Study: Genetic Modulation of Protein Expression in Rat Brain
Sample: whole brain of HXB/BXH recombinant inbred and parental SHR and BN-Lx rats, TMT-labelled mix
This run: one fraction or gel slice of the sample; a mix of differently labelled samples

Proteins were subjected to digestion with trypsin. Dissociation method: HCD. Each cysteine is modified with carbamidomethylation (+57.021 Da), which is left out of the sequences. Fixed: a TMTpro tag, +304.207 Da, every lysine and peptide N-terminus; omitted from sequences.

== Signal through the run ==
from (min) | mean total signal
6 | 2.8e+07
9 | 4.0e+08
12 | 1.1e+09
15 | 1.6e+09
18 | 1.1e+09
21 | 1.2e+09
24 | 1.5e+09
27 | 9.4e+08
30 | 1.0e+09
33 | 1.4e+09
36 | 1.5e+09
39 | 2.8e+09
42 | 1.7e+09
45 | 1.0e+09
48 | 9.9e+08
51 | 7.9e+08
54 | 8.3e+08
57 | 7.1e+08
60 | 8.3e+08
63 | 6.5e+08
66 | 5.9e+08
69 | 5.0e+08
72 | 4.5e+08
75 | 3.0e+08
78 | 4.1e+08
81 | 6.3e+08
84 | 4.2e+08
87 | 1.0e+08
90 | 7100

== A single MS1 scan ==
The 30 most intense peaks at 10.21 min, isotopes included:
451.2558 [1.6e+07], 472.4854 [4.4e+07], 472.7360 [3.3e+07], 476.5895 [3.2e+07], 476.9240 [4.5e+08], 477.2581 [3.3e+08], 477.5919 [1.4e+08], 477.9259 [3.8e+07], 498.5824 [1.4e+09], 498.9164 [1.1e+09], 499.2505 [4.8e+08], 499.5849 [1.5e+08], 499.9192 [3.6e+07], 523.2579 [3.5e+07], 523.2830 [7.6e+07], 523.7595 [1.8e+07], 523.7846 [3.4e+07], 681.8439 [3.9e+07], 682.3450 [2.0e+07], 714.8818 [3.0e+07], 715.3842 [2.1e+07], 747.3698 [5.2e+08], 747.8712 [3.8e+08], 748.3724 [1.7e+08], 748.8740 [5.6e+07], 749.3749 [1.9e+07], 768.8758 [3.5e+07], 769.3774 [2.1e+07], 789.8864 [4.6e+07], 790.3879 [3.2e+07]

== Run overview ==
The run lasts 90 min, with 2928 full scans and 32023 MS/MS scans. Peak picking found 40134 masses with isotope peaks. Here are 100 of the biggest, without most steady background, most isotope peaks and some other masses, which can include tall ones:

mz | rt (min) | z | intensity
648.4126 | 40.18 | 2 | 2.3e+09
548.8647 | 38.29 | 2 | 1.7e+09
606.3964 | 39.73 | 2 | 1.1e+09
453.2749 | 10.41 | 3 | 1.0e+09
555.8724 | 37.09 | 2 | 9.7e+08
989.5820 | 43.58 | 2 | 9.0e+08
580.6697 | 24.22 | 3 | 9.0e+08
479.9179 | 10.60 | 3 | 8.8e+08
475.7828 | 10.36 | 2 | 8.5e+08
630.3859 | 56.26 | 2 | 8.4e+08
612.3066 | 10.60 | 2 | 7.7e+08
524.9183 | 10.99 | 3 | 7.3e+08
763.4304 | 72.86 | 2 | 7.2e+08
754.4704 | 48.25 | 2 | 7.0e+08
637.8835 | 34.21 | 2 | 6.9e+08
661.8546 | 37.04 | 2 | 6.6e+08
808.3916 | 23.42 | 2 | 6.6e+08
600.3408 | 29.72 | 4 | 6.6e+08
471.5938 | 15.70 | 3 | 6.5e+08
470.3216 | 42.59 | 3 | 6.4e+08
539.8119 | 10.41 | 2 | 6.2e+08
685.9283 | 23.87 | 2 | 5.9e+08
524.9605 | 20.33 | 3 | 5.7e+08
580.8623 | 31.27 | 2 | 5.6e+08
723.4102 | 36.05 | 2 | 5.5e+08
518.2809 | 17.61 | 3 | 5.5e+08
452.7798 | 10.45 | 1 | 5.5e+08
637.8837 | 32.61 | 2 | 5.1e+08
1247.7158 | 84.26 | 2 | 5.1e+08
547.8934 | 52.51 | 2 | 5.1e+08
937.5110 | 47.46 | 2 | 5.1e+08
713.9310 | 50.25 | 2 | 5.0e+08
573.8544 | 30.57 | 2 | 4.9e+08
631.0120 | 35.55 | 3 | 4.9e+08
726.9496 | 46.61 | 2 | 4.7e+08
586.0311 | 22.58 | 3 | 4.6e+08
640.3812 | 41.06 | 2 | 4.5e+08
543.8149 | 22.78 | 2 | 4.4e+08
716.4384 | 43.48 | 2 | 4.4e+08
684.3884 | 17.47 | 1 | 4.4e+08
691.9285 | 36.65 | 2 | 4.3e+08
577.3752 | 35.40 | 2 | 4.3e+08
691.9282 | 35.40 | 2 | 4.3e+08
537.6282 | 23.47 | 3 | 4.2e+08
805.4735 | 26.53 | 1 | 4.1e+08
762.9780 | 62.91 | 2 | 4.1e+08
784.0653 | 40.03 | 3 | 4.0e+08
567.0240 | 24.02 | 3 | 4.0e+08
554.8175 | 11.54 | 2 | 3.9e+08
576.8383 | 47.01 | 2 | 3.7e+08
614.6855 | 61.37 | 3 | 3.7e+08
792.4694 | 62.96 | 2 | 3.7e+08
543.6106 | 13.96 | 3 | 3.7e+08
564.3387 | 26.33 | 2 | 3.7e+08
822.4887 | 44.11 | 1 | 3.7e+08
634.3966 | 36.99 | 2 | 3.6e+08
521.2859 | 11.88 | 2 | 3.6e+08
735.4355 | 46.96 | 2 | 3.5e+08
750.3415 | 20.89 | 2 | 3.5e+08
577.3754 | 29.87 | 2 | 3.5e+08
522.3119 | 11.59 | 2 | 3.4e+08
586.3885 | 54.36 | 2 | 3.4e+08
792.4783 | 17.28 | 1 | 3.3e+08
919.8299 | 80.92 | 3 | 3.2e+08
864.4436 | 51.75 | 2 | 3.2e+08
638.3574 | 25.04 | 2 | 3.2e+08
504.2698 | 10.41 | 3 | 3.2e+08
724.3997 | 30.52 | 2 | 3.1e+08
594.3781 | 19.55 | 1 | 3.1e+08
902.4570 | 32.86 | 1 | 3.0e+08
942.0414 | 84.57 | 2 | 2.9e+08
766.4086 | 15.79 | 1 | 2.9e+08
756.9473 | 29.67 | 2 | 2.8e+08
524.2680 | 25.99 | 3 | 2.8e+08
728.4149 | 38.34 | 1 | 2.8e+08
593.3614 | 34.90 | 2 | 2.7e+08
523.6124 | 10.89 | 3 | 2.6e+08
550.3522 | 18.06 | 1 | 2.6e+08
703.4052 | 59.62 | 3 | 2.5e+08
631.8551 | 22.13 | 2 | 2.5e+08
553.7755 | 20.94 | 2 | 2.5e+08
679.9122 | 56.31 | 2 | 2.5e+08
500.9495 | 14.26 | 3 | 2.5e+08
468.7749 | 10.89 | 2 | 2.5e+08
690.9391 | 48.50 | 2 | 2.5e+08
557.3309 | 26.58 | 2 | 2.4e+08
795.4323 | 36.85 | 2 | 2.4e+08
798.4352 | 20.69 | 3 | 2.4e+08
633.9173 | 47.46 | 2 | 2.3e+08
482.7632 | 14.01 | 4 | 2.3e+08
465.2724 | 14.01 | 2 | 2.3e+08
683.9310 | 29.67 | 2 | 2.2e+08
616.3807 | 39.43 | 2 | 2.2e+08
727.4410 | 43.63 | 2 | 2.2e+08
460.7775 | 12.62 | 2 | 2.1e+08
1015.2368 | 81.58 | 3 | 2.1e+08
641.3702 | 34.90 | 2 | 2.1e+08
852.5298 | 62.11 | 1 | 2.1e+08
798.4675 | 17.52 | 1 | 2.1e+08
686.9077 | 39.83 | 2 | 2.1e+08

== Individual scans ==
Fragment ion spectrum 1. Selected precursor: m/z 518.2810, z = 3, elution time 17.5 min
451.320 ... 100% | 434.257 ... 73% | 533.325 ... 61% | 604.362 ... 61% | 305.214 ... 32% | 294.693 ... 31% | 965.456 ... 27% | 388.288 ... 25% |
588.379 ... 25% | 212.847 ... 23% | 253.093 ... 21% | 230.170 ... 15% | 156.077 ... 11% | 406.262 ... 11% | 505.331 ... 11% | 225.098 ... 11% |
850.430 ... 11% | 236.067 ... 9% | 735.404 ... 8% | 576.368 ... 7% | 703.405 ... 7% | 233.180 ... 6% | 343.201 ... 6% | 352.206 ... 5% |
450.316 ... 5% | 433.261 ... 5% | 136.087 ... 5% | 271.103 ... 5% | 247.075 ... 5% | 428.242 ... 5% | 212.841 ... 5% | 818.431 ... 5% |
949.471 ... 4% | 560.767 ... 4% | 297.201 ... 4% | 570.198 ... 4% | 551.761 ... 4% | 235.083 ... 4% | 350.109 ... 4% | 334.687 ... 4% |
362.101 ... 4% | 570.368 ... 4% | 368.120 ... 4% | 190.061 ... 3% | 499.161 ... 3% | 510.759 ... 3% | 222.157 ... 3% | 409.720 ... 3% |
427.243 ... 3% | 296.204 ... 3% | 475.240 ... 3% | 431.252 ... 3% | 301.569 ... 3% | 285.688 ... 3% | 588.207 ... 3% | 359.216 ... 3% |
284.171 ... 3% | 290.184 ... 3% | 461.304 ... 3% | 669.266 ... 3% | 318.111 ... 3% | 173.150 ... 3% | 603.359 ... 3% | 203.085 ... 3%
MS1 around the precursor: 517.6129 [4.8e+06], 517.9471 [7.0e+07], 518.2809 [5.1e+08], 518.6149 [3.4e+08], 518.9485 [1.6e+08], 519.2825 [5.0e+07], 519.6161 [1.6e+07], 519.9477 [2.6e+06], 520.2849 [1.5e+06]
Interpretation: EVAMDDHK
Confidence: very strong, 99%
From: Sodium/potassium-transporting ATPase subunit alpha-2 (Atp1a2, P06686)
Peak identities:
ion	m/z
internal AM	203.085
internal DH-CO	225.098
internal MD	247.075
internal DH	253.093
y2^2	294.693
cleaved tag	305.214
internal AMD	318.111
y3-H2O^2	343.201
y3^2	352.206
internal MDD	362.101
internal DDH	368.120
a1	406.262
y4^2	409.720
b1	434.257
y1	451.320
y5^2	475.240
internal MDDH	499.161
a2	505.331
y6^2	510.759
b2	533.325
b7^2	551.761
y2-H2O	570.368
a3	576.368
y2	588.379
b3	604.362
y3	703.405
b4	735.404
y4	818.431
b5	850.430
y5	949.471
b6	965.456

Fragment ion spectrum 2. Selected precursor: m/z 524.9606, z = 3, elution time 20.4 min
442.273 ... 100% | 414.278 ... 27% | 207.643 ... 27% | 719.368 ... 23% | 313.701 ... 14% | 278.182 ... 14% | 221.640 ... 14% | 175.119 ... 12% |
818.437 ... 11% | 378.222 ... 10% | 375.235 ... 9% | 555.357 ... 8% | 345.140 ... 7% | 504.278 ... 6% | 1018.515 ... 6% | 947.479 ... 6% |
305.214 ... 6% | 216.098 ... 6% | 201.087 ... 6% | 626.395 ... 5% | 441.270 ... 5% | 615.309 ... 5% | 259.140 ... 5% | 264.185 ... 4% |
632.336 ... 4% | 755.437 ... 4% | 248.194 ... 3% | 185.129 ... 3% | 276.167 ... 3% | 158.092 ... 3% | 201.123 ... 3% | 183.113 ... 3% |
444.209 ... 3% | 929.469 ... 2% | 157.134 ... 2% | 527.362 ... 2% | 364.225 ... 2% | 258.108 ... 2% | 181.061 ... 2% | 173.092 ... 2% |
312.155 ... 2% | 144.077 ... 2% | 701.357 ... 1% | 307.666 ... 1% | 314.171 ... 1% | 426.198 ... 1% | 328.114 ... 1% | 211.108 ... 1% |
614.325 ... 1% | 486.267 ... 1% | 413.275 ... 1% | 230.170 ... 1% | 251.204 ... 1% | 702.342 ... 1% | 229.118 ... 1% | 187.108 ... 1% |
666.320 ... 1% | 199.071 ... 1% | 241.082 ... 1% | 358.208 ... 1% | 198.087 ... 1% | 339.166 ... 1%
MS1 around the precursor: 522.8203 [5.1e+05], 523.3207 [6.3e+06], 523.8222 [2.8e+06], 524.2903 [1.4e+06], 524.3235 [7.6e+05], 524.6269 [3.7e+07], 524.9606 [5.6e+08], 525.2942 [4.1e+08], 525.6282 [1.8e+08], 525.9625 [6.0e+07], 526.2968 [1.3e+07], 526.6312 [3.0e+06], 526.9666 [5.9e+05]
Interpretation: HIAEVSQEVTR
Confidence: very strong, 99%
From: Syntaxin-binding protein 1 (Stxbp1, P61765)
Peak identities:
ion	m/z
internal IA-CO	157.134
y1-NH3	158.092
internal AE-CO	173.092
y1	175.119
internal VT-H2O	183.113
internal IA	185.129
internal VS	187.108
internal SQ-H2O	198.087
internal AE	201.087
internal VT	201.123
internal EV-H2O	211.108
internal SQ	216.098
b1^2	221.640
internal EV	229.118
internal QE	258.108
y2-NH3	259.140
y2	276.167
b2^2	278.182
cleaved tag	305.214
y5-H2O^2	307.666
b3^2	313.701
internal IAE	314.171
internal SQE	345.140
y3-NH3	358.208
y3	375.235
b4^2	378.222
a1	414.278
b1	442.273
internal EVSQ	444.209
y4-H2O	486.267
y4	504.278
a2	527.362
b2	555.357
y5-H2O	614.325
y5-NH3	615.309
b3	626.395
y5	632.336
y6-H2O	701.357
y6-NH3	702.342
y6	719.368
b4	755.437
y7	818.437
y8-H2O	929.469
y8	947.479
y9	1018.515

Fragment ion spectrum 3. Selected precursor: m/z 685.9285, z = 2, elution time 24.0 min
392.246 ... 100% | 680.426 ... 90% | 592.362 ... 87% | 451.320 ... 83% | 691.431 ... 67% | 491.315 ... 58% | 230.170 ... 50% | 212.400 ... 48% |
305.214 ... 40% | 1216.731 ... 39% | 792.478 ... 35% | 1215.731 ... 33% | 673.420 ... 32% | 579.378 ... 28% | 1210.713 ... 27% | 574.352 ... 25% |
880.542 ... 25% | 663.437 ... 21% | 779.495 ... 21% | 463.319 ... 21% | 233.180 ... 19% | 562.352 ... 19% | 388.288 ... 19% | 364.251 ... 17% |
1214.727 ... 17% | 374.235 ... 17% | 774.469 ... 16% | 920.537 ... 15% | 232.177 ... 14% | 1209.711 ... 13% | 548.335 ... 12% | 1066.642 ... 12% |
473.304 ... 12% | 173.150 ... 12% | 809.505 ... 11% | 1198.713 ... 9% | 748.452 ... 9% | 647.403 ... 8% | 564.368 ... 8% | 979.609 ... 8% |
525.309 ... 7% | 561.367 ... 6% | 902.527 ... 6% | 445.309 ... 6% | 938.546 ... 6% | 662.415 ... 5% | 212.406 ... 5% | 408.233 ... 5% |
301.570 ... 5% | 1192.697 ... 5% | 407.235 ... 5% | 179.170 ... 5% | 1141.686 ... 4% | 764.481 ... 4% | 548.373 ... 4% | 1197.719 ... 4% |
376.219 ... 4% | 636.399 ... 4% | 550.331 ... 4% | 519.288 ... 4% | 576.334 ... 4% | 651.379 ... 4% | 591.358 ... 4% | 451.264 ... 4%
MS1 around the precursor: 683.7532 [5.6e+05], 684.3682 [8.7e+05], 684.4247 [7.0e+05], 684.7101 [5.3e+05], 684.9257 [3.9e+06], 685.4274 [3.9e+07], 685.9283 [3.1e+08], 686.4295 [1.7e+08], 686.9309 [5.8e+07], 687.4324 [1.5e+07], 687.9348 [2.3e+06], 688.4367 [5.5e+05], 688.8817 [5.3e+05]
Interpretation: SVTVTQK
Confidence: very strong, 99%
From: Neurofilament medium polypeptide (Nefm, P12839)
Peak identities:
ion	m/z
cleaved tag	305.214
a1	364.251
b1	392.246
y1	451.320
a2	463.319
b2-H2O	473.304
b2	491.315
y2-H2O	561.367
y2-NH3	562.352
a3	564.368
b3-H2O	574.352
y2	579.378
b3	592.362
y3-H2O	662.415
a4	663.437
b4-H2O	673.420
y3	680.426
b4	691.431
a5	764.481
b5-H2O	774.469
y4	779.495
b5	792.478
y5	880.542
b6-H2O	902.527
b6	920.537
y6	979.609

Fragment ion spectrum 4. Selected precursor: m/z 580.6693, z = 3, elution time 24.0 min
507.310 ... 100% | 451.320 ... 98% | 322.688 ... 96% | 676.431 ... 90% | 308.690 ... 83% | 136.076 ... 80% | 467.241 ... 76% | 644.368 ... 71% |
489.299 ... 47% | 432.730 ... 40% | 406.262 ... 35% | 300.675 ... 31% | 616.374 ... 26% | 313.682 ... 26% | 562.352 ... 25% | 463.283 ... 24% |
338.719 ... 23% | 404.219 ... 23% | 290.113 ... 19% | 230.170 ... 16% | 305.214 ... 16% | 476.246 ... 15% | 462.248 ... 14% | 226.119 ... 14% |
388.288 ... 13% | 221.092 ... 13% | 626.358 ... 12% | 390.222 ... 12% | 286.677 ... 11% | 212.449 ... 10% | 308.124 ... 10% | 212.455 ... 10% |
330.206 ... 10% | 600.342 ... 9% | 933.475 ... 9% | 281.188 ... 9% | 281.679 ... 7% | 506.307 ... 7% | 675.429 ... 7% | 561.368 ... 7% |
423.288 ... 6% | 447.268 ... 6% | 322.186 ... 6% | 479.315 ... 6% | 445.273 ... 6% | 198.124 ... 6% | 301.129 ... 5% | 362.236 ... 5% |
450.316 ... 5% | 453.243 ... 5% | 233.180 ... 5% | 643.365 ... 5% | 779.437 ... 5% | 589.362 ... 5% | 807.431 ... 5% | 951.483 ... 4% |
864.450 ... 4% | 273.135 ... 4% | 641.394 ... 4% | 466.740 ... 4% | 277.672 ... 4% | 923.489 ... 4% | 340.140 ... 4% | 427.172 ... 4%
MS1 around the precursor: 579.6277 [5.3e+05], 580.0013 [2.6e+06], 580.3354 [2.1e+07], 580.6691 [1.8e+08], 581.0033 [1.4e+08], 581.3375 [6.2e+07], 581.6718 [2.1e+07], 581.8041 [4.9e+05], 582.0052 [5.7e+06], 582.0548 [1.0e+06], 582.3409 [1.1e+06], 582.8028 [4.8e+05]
Interpretation: TTHYGSLPQK
Confidence: very strong, 99%
From: Myelin basic protein (Mbp, P02688)
Peak identities:
ion	m/z
immonium Y	136.076
internal PQ-CO	198.124
internal YG	221.092
internal PQ	226.119
internal HY-CO	273.135
y2-NH3^2	281.679
internal YGS-H2O	290.113
internal HY	301.129
cleaved tag	305.214
internal YGS	308.124
b3-H2O^2	313.682
b3^2	322.688
y3-NH3^2	330.206
y3^2	338.719
b4^2	404.219
b1	406.262
b5^2	432.730
y1	451.320
b6-H2O^2	467.241
b6^2	476.246
a2	479.315
b2-H2O	489.299
b2	507.310
y2-H2O	561.368
y2-NH3	562.352
a3	616.374
b3-H2O	626.358
b3	644.368
y3	676.431
a4	779.437
b4	807.431
b5	864.450
a6	923.489
b6-H2O	933.475
b6	951.483

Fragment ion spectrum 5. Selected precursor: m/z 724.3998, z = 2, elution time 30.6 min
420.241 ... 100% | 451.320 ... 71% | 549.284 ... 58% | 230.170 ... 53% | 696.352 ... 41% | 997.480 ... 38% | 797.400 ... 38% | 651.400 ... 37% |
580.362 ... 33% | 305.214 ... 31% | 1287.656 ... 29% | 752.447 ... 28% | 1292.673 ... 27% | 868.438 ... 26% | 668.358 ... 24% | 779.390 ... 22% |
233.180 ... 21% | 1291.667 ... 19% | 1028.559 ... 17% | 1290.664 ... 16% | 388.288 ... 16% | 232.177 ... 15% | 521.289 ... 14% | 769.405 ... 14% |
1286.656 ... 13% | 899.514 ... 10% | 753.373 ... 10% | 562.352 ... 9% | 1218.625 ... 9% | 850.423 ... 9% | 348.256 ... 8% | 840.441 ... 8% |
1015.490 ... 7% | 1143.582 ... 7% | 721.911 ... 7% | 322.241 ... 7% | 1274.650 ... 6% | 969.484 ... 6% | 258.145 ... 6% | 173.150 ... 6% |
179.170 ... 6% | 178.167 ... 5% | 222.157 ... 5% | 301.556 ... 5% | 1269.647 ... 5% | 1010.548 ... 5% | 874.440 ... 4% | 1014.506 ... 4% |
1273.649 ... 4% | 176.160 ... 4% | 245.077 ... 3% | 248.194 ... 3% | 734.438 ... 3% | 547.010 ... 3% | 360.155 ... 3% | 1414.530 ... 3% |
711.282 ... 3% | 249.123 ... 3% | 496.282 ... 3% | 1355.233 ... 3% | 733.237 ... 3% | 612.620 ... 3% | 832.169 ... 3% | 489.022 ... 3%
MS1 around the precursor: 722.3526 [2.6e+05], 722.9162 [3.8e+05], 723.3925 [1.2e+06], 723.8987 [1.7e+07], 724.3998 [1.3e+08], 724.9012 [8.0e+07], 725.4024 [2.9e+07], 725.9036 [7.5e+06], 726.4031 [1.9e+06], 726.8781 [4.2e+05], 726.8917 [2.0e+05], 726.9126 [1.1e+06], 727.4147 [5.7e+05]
Interpretation: DEFTAEK
Confidence: very strong, 99%
From: Microtubule-associated protein 2 (Map2, P15146)
Peak identities:
ion	m/z
internal FT	249.123
cleaved tag	305.214
b1	420.241
y1	451.320
a2	521.289
b2	549.284
y2-H2O	562.352
y2	580.362
y3	651.400
a3	668.358
b3	696.352
y4-H2O	734.438
y4	752.447
a4	769.405
b4-H2O	779.390
b4	797.400
a5	840.441
b5-H2O	850.423
b5	868.438
y5	899.514
a6	969.484
b6	997.480
y6-H2O	1010.548
y6	1028.559

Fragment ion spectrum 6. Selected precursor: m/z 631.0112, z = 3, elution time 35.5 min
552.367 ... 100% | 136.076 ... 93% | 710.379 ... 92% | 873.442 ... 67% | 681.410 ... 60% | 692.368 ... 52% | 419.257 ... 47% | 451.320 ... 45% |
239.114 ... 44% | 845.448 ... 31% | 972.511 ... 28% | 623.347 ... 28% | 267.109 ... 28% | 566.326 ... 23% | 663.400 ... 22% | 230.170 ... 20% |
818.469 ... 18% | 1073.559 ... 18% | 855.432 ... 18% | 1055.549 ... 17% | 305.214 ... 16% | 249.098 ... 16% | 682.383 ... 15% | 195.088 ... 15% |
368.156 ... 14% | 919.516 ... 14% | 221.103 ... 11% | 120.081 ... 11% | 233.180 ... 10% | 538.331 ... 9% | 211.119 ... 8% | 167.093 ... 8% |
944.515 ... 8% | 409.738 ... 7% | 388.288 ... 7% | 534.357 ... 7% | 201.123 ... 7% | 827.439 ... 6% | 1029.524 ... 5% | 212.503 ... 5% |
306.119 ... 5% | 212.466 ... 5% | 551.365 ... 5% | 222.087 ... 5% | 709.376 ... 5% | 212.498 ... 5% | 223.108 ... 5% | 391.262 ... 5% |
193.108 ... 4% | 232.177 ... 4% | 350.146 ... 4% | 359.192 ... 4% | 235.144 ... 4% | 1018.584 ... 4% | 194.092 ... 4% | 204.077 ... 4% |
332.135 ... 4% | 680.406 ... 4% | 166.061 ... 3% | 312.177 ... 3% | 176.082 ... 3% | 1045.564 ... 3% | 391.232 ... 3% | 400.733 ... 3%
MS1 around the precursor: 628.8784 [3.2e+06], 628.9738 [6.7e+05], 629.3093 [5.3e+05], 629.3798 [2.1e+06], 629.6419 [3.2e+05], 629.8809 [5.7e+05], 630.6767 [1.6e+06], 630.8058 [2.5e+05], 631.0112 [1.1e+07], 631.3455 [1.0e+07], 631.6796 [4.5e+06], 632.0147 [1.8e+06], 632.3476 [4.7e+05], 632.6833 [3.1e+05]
Interpretation: NFGSYVTHETK
Confidence: very strong, 99%
From: Dynein light chain 2, cytoplasmic (Dynll2, Q78P75) (or a close relative)
Peak identities:
ion	m/z
immonium F	120.081
immonium Y	136.076
internal VT	201.123
internal TH-CO	211.119
internal TH-H2O	221.103
internal TH	239.114
internal HE-H2O	249.098
internal HE	267.109
cleaved tag	305.214
internal THE-H2O	350.146
internal THE	368.156
a1	391.262
y4-H2O^2	400.733
y4^2	409.738
b1	419.257
y1	451.320
y2-H2O	534.357
a2	538.331
y2	552.367
b2	566.326
b3	623.347
y3-H2O	663.400
y3	681.410
a4	682.383
b4-H2O	692.368
b4	710.379
y4	818.469
a5	845.448
b5-H2O	855.432
b5	873.442
y5	919.516
a6	944.515
b6	972.511
y6	1018.584
a7	1045.564
b7-H2O	1055.549
b7	1073.559

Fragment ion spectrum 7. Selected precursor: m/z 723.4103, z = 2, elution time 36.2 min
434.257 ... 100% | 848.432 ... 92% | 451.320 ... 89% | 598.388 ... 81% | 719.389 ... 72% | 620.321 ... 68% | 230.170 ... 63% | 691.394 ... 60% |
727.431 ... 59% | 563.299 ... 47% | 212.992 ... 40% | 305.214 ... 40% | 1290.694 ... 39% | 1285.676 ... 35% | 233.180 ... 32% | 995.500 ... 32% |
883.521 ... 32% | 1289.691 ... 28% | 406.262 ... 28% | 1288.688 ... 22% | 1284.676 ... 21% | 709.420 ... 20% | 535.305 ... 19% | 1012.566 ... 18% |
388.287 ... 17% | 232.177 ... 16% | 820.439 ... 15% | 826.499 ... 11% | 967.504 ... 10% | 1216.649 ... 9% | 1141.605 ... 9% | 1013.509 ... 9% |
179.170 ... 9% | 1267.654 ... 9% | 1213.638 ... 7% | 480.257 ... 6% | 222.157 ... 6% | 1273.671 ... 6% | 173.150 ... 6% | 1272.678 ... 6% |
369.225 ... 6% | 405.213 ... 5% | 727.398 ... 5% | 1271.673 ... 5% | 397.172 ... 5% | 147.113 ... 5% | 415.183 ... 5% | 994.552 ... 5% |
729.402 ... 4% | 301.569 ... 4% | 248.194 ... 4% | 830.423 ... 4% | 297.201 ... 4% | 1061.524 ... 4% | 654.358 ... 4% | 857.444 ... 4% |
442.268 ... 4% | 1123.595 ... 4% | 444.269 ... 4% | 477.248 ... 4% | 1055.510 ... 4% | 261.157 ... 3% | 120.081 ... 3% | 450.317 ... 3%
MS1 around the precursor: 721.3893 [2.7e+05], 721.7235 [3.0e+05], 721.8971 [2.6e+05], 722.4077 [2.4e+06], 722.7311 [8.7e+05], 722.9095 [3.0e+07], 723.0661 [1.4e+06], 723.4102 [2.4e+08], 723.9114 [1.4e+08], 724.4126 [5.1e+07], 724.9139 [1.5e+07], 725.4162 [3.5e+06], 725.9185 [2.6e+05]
Interpretation: EEGVEFK
Confidence: very strong, 99%
From: Dihydrolipoyl dehydrogenase, mitochondrial (Dld, Q6P6R2)
Peak identities:
ion	m/z
immonium F	120.081
cleaved tag	305.214
a1	406.262
internal EGVE	415.183
b1	434.257
y5^2	442.268
y1	451.320
a2	535.305
b2	563.299
y2	598.388
b3	620.321
a4	691.394
y3-H2O	709.420
b4	719.389
y3	727.431
a5	820.439
y4	826.499
b5-H2O	830.423
b5	848.432
y5	883.521
a6	967.504
y6-H2O	994.552
b6	995.500
y6	1012.566

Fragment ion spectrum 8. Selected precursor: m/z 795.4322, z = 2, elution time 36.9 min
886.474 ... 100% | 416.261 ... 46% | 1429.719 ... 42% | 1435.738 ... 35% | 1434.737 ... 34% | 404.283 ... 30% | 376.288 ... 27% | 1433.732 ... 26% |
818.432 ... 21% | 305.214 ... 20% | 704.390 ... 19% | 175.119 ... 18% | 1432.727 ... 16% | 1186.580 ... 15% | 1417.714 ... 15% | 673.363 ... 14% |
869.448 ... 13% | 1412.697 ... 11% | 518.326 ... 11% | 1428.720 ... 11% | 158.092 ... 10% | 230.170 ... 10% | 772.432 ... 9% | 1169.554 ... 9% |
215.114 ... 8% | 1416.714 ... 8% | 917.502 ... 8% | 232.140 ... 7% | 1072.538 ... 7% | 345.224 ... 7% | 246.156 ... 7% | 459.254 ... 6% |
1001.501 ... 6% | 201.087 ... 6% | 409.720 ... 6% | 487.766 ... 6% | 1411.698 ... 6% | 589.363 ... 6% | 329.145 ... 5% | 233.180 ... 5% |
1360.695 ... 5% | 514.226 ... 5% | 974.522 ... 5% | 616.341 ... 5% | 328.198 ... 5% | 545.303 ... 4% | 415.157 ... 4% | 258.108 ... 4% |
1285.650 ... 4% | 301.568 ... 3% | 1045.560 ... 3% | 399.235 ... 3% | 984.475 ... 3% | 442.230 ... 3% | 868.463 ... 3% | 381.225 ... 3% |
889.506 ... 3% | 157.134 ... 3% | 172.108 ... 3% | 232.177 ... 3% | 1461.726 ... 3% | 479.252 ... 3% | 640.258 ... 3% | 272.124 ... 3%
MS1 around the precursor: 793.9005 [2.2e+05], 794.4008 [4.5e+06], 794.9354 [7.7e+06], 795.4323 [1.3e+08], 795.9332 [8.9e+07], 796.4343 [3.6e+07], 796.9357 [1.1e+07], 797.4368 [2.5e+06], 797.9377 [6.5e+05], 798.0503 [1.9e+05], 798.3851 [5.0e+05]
Interpretation: VNADNVGAEALGR
Confidence: very strong, 99%
From: Hemoglobin subunit beta-2 (P11517) (or a close relative)
Peak identities:
ion	m/z
y1-NH3	158.092
y1	175.119
internal AE	201.087
y2-NH3	215.114
y2	232.140
internal GAE	258.108
internal AEA	272.124
cleaved tag	305.214
y3-NH3	328.198
internal DNV	329.145
y3	345.224
a1	376.288
y4-NH3	399.235
b1	404.283
internal NADN	415.157
y4	416.261
b2	518.326
y5	545.303
b3	589.363
y6	616.341
y7	673.363
b4	704.390
y8	772.432
b5	818.432
y9-H2O	868.463
y9-NH3	869.448
y9	886.474
a6	889.506
b6	917.502
b7	974.522
y10-NH3	984.475
y10	1001.501
b8	1045.560
y11	1072.538
y12-NH3	1169.554
y12	1186.580

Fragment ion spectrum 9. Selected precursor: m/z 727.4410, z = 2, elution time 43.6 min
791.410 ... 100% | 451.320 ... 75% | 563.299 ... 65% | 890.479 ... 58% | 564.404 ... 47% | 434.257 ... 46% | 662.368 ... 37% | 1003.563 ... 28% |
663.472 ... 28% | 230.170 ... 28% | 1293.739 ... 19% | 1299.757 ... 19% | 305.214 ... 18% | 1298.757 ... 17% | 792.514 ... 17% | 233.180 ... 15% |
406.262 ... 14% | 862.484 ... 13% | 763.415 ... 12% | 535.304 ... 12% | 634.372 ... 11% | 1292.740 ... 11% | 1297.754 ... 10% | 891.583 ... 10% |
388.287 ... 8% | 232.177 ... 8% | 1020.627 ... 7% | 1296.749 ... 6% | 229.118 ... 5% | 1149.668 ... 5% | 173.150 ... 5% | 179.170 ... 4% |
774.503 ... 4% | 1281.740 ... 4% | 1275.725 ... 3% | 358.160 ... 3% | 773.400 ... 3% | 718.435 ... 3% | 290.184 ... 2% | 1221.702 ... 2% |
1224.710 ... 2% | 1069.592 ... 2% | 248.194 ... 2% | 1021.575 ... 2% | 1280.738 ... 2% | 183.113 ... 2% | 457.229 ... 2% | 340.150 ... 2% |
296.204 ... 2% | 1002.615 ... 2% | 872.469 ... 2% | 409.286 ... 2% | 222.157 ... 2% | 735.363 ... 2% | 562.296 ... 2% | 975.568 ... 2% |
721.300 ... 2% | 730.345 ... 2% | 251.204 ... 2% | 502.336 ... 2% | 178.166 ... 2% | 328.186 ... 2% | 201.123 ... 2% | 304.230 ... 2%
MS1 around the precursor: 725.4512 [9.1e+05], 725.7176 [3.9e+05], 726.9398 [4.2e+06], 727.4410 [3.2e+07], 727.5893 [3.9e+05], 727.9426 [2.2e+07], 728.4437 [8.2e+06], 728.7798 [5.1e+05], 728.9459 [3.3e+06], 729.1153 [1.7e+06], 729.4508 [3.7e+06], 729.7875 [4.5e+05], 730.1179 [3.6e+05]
Interpretation: EEVEVLK
Confidence: very strong, 99%
From: TSC22 domain family protein 1 (Tsc22d1, P62501) (or a close relative)
Peak identities:
ion	m/z
internal EV-CO	201.123
internal EV	229.118
cleaved tag	305.214
internal VEV	328.186
internal EVE-H2O	340.150
internal EVE	358.160
a1	406.262
b1	434.257
y1	451.320
internal EVEV	457.229
a2	535.304
b2	563.299
y2	564.404
a3	634.372
b3	662.368
y3	663.472
parent-H2O^2	718.435
a4	763.415
b4-H2O	773.400
y4-H2O	774.503
b4	791.410
y4	792.514
a5	862.484
b5-H2O	872.469
b5	890.479
y5	891.583
a6	975.568
y6-H2O	1002.615
b6	1003.563
y6	1020.627

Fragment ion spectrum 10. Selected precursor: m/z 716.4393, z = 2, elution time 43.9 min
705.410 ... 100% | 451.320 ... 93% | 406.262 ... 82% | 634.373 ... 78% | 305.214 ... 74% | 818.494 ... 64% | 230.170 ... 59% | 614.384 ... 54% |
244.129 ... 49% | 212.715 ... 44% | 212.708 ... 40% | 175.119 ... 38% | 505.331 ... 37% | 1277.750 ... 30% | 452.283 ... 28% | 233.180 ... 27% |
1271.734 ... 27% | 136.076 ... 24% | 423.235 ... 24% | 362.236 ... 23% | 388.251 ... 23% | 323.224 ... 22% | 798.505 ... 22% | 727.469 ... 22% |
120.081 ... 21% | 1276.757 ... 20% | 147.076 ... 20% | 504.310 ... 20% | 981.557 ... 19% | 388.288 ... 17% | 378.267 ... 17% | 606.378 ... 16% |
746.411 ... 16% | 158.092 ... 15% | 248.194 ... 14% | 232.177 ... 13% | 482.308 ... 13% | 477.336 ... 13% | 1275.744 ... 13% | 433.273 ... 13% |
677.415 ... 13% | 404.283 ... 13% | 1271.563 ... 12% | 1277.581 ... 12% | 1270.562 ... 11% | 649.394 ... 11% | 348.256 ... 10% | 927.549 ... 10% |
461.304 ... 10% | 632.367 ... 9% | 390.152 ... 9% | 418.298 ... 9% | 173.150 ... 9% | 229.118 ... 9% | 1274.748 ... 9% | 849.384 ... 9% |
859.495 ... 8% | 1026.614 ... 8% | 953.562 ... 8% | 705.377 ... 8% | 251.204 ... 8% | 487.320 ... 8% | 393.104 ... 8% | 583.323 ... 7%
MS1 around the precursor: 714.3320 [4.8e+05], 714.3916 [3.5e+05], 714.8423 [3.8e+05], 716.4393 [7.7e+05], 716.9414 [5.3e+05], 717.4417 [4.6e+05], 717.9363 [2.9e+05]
Interpretation: TVEALYK
Confidence: very strong, 99%
From: Solute carrier family 25 member 3 (Slc25a3, P16036)
Peak identities:
ion	m/z
immonium Y	136.076
internal VE	229.118
cleaved tag	305.214
a1	378.267
b1	406.262
y1	451.320
a2	477.336
b2-H2O	487.320
b2	505.331
a3	606.378
y2	614.384
b3	634.373
a4	677.415
b4	705.410
y3	727.469
y4	798.505
b5	818.494
y5	927.549
a6	953.562
b6	981.557
y6	1026.614

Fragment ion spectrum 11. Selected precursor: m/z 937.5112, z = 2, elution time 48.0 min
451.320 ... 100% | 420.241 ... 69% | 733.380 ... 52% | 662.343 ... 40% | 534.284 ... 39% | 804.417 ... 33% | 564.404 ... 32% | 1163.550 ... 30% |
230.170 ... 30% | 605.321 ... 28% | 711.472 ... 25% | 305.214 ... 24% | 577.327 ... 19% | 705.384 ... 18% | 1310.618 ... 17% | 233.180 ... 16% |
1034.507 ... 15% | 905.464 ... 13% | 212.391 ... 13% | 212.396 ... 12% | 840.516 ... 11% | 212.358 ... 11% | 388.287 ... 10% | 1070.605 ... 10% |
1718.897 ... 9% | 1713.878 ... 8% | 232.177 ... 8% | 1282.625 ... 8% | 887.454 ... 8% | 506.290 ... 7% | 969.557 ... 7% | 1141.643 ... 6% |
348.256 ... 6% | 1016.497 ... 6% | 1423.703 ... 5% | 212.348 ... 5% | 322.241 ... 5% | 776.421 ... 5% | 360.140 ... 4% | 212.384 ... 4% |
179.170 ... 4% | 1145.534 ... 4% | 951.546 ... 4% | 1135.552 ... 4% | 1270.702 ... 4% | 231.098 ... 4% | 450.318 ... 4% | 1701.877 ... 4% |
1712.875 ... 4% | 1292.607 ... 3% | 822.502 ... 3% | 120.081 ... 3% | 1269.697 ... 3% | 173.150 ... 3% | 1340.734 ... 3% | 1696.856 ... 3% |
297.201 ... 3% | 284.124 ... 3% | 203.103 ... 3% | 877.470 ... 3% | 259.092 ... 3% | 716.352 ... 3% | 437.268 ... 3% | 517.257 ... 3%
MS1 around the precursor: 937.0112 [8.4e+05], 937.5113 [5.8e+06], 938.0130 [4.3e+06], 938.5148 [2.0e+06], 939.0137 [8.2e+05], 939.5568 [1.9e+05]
Interpretation: DNAGAATEEFIK
Confidence: very strong, 99%
From: Fructose-bisphosphate aldolase C (Aldoc, P09117)
Peak identities:
ion	m/z
immonium F	120.081
internal TE-CO	203.103
internal TE	231.098
internal EE	259.092
cleaved tag	305.214
internal TEE	360.140
b1	420.241
y1	451.320
a2	506.290
b2-NH3	517.257
b2	534.284
y2	564.404
a3	577.327
b3	605.321
b4	662.343
a5	705.384
y3	711.472
b5-NH3	716.352
b5	733.380
a6	776.421
b6	804.417
y4-H2O	822.502
y4	840.516
a7	877.470
b7-H2O	887.454
b7	905.464
y5-H2O	951.546
y5	969.557
b8-H2O	1016.497
b8	1034.507
y6	1070.605
a9	1135.552
y7	1141.643
b9-H2O	1145.534
b9	1163.550
y9	1269.697
y9+i	1270.702
a10	1282.625
b10-H2O	1292.607
b10	1310.618
y10	1340.734
b11	1423.703

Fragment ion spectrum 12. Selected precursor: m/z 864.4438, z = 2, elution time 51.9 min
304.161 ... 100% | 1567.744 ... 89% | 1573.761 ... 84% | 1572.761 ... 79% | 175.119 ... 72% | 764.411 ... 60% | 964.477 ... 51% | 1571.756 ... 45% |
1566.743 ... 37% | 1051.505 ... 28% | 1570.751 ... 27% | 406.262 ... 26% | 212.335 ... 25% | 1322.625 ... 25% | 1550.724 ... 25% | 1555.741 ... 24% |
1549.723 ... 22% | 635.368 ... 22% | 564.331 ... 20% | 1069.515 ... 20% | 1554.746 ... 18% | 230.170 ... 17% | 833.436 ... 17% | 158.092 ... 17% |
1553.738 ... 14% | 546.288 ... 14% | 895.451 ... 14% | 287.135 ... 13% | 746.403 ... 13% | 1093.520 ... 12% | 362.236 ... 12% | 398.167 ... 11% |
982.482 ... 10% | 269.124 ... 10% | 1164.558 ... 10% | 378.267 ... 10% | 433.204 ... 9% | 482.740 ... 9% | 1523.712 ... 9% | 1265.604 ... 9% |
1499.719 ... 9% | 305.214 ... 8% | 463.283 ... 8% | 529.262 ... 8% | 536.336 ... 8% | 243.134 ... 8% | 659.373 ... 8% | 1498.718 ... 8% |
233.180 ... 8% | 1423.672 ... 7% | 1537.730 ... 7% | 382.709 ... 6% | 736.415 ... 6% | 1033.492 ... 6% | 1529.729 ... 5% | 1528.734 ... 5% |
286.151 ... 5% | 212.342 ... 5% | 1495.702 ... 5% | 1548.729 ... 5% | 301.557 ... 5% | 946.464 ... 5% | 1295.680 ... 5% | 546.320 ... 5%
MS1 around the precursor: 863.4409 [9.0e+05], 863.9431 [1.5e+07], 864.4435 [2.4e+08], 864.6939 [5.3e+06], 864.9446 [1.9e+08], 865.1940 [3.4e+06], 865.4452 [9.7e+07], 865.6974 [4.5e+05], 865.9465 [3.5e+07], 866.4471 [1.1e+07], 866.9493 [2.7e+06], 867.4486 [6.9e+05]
Interpretation: TGTAEMSSILEER
Confidence: very strong, 99%
From: ATP synthase F(1) complex subunit alpha, mitochondrial (Atp5f1a, P15999)
Peak identities:
ion	m/z
y1-NH3	158.092
y1	175.119
internal LE	243.134
y2-H2O	286.151
y2-NH3	287.135
y2	304.161
cleaved tag	305.214
a1	378.267
b1	406.262
y3	433.204
b2	463.283
y8^2	482.740
y4-NH3	529.262
a3	536.336
y4	546.288
b3-H2O	546.320
b3	564.331
b4	635.368
y5	659.373
a5	736.415
y6	746.403
b5	764.411
y7	833.436
b6	895.451
y8-H2O	946.464
y8	964.477
b7	982.482
b8-H2O	1051.505
b8	1069.515
y9	1093.520
y10	1164.558
y11	1265.604
b10	1295.680
y12	1322.625

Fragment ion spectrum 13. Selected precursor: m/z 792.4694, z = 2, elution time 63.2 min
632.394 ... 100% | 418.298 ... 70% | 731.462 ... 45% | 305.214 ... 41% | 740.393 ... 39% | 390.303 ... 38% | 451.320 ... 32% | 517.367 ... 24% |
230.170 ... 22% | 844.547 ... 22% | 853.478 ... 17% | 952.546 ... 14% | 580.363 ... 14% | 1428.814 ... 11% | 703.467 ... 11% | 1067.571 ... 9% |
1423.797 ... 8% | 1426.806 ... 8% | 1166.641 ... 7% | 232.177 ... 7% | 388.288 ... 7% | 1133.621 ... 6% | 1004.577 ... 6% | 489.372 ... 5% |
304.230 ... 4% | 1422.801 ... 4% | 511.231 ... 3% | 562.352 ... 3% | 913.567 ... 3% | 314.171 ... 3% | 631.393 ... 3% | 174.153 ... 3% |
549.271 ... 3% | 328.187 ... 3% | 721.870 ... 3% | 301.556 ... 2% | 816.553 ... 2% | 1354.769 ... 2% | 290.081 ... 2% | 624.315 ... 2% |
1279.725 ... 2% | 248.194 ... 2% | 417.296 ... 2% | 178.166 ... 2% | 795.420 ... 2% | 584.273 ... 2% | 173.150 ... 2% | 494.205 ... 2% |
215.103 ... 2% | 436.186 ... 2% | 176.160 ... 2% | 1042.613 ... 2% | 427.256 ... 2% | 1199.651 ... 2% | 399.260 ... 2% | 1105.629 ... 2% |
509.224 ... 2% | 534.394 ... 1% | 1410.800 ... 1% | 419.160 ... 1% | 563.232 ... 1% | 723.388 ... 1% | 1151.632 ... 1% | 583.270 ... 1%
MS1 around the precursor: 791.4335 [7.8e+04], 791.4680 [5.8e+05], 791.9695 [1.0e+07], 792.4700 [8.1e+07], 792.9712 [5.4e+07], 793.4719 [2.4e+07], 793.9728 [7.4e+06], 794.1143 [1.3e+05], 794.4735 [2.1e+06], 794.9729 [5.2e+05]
Interpretation: LVDVICEK
Confidence: very strong, 99%
From: Ras-related protein Rab-3A (Rab3a, P63012)
Peak identities:
ion	m/z
internal VD	215.103
internal CE	290.081
cleaved tag	305.214
internal VDV	314.171
internal DVI	328.187
a1	390.303
b1	418.298
internal VDVI	427.256
y1	451.320
a2	489.372
b2	517.367
y2-H2O	562.352
y2	580.363
b3	632.394
a4	703.467
b4	731.462
y3	740.393
a5	816.553
b5	844.547
y4	853.478
y5	952.546
b6	1004.577
y6	1067.571
a7	1105.629
b7	1133.621
y7	1166.641

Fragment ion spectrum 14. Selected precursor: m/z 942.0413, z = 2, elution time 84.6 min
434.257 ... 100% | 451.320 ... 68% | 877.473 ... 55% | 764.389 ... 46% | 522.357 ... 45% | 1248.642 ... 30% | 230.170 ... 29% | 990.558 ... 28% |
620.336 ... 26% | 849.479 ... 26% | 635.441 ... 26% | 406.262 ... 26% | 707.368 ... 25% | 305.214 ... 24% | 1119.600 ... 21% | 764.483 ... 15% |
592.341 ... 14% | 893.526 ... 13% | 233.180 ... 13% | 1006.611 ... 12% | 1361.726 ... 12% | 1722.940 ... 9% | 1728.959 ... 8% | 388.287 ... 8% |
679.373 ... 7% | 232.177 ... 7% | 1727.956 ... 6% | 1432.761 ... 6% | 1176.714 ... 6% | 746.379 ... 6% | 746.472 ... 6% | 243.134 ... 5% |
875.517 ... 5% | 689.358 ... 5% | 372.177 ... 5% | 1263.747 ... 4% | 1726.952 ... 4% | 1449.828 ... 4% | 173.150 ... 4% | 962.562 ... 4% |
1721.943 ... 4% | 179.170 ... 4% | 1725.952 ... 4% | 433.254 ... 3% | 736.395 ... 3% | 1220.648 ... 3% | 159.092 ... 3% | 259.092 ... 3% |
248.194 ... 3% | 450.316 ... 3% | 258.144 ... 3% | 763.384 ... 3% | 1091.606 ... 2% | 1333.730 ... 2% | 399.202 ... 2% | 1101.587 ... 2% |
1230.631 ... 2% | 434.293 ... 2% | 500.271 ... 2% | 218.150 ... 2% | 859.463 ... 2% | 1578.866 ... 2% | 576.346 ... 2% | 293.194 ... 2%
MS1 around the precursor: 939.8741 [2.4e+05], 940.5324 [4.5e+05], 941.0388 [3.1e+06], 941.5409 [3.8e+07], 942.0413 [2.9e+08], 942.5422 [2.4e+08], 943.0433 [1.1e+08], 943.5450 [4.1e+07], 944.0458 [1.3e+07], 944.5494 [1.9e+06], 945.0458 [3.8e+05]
Interpretation: EWSGLLEELAK
Confidence: very strong, 99%
From: ATP-dependent 6-phosphofructokinase, platelet type (Pfkp, P47860)
Peak identities:
ion	m/z
immonium W	159.092
internal LE	243.134
internal SGL	258.144
internal EE	259.092
cleaved tag	305.214
internal LEE	372.177
a1	406.262
b1	434.257
y1-NH3	434.293
y1	451.320
y2	522.357
a2	592.341
b2	620.336
y3	635.441
a3	679.373
b3-H2O	689.358
b3	707.368
a4	736.395
b4-H2O	746.379
y4-H2O	746.472
b4	764.389
y4	764.483
a5	849.479
b5-H2O	859.463
y5-H2O	875.517
b5	877.473
y5	893.526
a6	962.562
b6	990.558
y6	1006.611
a7	1091.606
b7-H2O	1101.587
b7	1119.600
y8	1176.714
a8	1220.648
b8-H2O	1230.631
b8	1248.642
y9	1263.747
a9	1333.730
b9	1361.726
b10	1432.761
y10	1449.828

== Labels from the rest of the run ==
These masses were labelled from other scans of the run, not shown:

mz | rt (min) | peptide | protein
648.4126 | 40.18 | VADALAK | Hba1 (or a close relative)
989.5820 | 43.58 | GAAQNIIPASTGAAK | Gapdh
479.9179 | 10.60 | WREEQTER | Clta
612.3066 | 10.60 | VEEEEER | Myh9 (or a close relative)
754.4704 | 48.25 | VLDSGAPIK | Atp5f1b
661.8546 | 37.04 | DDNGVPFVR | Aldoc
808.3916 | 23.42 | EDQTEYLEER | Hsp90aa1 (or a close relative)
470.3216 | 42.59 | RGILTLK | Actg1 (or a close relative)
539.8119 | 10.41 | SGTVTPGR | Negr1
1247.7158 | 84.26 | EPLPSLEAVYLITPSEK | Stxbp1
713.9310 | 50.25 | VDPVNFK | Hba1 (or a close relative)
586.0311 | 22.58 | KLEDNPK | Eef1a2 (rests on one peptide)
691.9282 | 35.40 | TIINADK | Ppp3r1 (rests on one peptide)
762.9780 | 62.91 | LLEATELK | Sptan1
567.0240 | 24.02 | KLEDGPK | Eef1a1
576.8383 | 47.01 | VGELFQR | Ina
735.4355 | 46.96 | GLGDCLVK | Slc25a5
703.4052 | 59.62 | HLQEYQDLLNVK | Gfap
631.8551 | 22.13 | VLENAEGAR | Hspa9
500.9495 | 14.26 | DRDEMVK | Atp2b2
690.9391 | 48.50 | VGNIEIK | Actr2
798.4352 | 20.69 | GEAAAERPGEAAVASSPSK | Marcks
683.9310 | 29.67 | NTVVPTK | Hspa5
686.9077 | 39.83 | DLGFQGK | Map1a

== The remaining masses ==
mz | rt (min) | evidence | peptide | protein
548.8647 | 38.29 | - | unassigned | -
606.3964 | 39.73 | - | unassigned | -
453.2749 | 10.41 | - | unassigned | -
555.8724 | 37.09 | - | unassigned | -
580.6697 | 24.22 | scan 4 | TTHYGSLPQK | Mbp
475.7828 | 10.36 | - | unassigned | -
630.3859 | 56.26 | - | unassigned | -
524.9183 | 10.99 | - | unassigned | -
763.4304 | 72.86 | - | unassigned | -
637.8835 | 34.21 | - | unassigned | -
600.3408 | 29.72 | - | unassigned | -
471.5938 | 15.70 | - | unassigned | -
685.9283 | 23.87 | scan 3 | SVTVTQK | Nefm
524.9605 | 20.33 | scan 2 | HIAEVSQEVTR | Stxbp1
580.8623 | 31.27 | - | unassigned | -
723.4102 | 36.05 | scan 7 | EEGVEFK | Dld
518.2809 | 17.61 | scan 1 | EVAMDDHK | Atp1a2
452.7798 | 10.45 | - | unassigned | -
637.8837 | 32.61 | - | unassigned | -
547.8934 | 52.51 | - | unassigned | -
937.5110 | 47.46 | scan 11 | DNAGAATEEFIK | Aldoc
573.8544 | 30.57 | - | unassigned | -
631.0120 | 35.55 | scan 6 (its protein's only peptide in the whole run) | NFGSYVTHETK | Dynll2 (or a close relative) (rests on one peptide)
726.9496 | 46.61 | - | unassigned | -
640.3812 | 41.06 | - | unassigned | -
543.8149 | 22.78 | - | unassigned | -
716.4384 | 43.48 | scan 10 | TVEALYK | Slc25a3
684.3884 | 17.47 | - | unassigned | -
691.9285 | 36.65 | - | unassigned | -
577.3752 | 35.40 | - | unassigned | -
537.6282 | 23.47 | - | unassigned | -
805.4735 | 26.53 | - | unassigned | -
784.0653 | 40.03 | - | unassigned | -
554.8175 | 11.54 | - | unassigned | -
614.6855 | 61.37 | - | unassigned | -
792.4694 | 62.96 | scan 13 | LVDVICEK | Rab3a
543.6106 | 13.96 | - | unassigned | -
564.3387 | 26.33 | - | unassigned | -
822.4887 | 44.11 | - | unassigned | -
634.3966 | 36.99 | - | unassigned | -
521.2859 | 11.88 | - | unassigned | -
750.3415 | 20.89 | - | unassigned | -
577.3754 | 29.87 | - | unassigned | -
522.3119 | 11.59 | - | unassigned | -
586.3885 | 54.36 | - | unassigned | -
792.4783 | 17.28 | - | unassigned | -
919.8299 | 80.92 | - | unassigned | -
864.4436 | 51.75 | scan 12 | TGTAEMSSILEER | Atp5f1a
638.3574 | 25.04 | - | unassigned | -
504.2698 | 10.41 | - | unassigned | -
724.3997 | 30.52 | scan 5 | DEFTAEK | Map2
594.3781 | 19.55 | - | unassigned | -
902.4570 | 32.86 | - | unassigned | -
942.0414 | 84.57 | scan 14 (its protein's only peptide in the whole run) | EWSGLLEELAK | Pfkp (rests on one peptide)
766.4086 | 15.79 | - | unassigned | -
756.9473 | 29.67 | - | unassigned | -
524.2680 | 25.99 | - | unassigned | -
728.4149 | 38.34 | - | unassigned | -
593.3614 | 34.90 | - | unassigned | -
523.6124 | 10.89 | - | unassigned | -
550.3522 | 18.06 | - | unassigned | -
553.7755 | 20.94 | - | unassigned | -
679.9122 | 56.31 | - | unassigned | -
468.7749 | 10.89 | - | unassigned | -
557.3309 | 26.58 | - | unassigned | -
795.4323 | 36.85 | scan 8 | VNADNVGAEALGR | Hemoglobin subunit beta-2 (P11517) (or a close relative)
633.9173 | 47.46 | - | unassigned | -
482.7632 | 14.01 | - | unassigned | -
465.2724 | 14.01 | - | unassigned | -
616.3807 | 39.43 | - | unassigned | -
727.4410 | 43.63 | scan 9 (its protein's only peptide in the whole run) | EEVEVLK | Tsc22d1 (or a close relative) (rests on one peptide)
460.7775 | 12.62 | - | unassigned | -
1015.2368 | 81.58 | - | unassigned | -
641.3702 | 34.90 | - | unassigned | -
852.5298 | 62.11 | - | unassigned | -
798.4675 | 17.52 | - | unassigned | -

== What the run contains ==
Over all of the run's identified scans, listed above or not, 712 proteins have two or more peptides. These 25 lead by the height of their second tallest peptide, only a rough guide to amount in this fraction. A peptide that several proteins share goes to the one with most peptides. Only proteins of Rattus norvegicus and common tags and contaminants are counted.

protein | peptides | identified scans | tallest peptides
Fructose-bisphosphate aldolase C (Aldoc, P09117) | 6 | 23 | 6.6e+08 5.1e+08 4.8e+07
Syntaxin-binding protein 1 (Stxbp1, P61765) | 3 | 15 | 5.7e+08 5.1e+08 4.9e+06
Hemoglobin subunit alpha-1/2 (Hba1, P01946) | 5 | 25 | 2.3e+09 5.0e+08 5.6e+06
RCG62531, isoform CRA_d (rCG_62531, A6J6J9) | 6 | 16 | 2.1e+08 2.1e+08 1.1e+07
Myelin basic protein (Mbp, P02688) | 4 | 32 | 9.0e+08 2.0e+08 3.4e+06
Transgelin-3 (Tagln3, P37805) | 4 | 11 | 5.9e+08 2.0e+08 2.5e+06
L-lactate dehydrogenase A chain (Ldha, P04642) | 2 | 5 | 1.4e+08 1.4e+08
Albumin (Alb, P02770) | 13 | 33 | 1.3e+08 1.2e+08 5.6e+06
ATP synthase F(1) complex subunit alpha, mitochondrial (Atp5f1a, P15999) | 9 | 39 | 3.2e+08 1.1e+08 3.3e+07
Sodium/potassium-transporting ATPase subunit alpha-2 (Atp1a2, P06686) | 7 | 36 | 5.5e+08 1.1e+08 4.8e+07
Microtubule-associated protein 2 (Map2, P15146) | 12 | 31 | 3.1e+08 1.1e+08 8.8e+07
ATP synthase F(1) complex catalytic subunit beta, mitochondrial (Atp5f1b, P10719) | 6 | 21 | 7.0e+08 1.1e+08 2.9e+07
Spectrin alpha chain, non-erythrocytic 1 (Sptan1, P16086) | 15 | 36 | 4.1e+08 1.0e+08 9.1e+07
Elongation factor 1-alpha 1 (Eef1a1, P62630) | 2 | 10 | 4.0e+08 9.8e+07
Neuronal growth regulator 1 (Negr1, Q9Z0J8) | 3 | 5 | 6.2e+08 9.8e+07 1.6e+07
Microtubule-associated protein 1B (Map1b, P15205) | 5 | 13 | 1.3e+08 9.6e+07 9.0e+07
Glycogen phosphorylase, brain form (Pygb, P53534) | 5 | 6 | 2.0e+08 9.2e+07 1.5e+06
2',3'-cyclic-nucleotide 3'-phosphodiesterase (Cnp, P13233) | 3 | 22 | 2.4e+08 9.1e+07 2.8e+06
Heterogeneous nuclear ribonucleoproteins A2/B1 (Hnrnpa2b1, A7VJC2) | 5 | 10 | 1.3e+08 8.7e+07 2.5e+07
Neurofilament light polypeptide (Nefl, P19527) | 7 | 22 | 8.8e+07 7.8e+07 1.9e+07
Stress-70 protein, mitochondrial (Hspa9, P48721) | 5 | 11 | 2.5e+08 6.8e+07 2.7e+07
Clathrin heavy chain 1 (Cltc, P11442) | 14 | 31 | 1.9e+08 6.6e+07 5.1e+07
Malate dehydrogenase, cytoplasmic (Mdh1, O88989) | 2 | 8 | 2.1e+08 6.3e+07
Tubulin beta-5 chain (Tubb5, P69897) | 10 | 60 | 6.1e+07 6.0e+07 8.8e+06
Spectrin beta chain (Sptbn1, A6JQC5) | 11 | 17 | 9.6e+07 5.0e+07 2.1e+07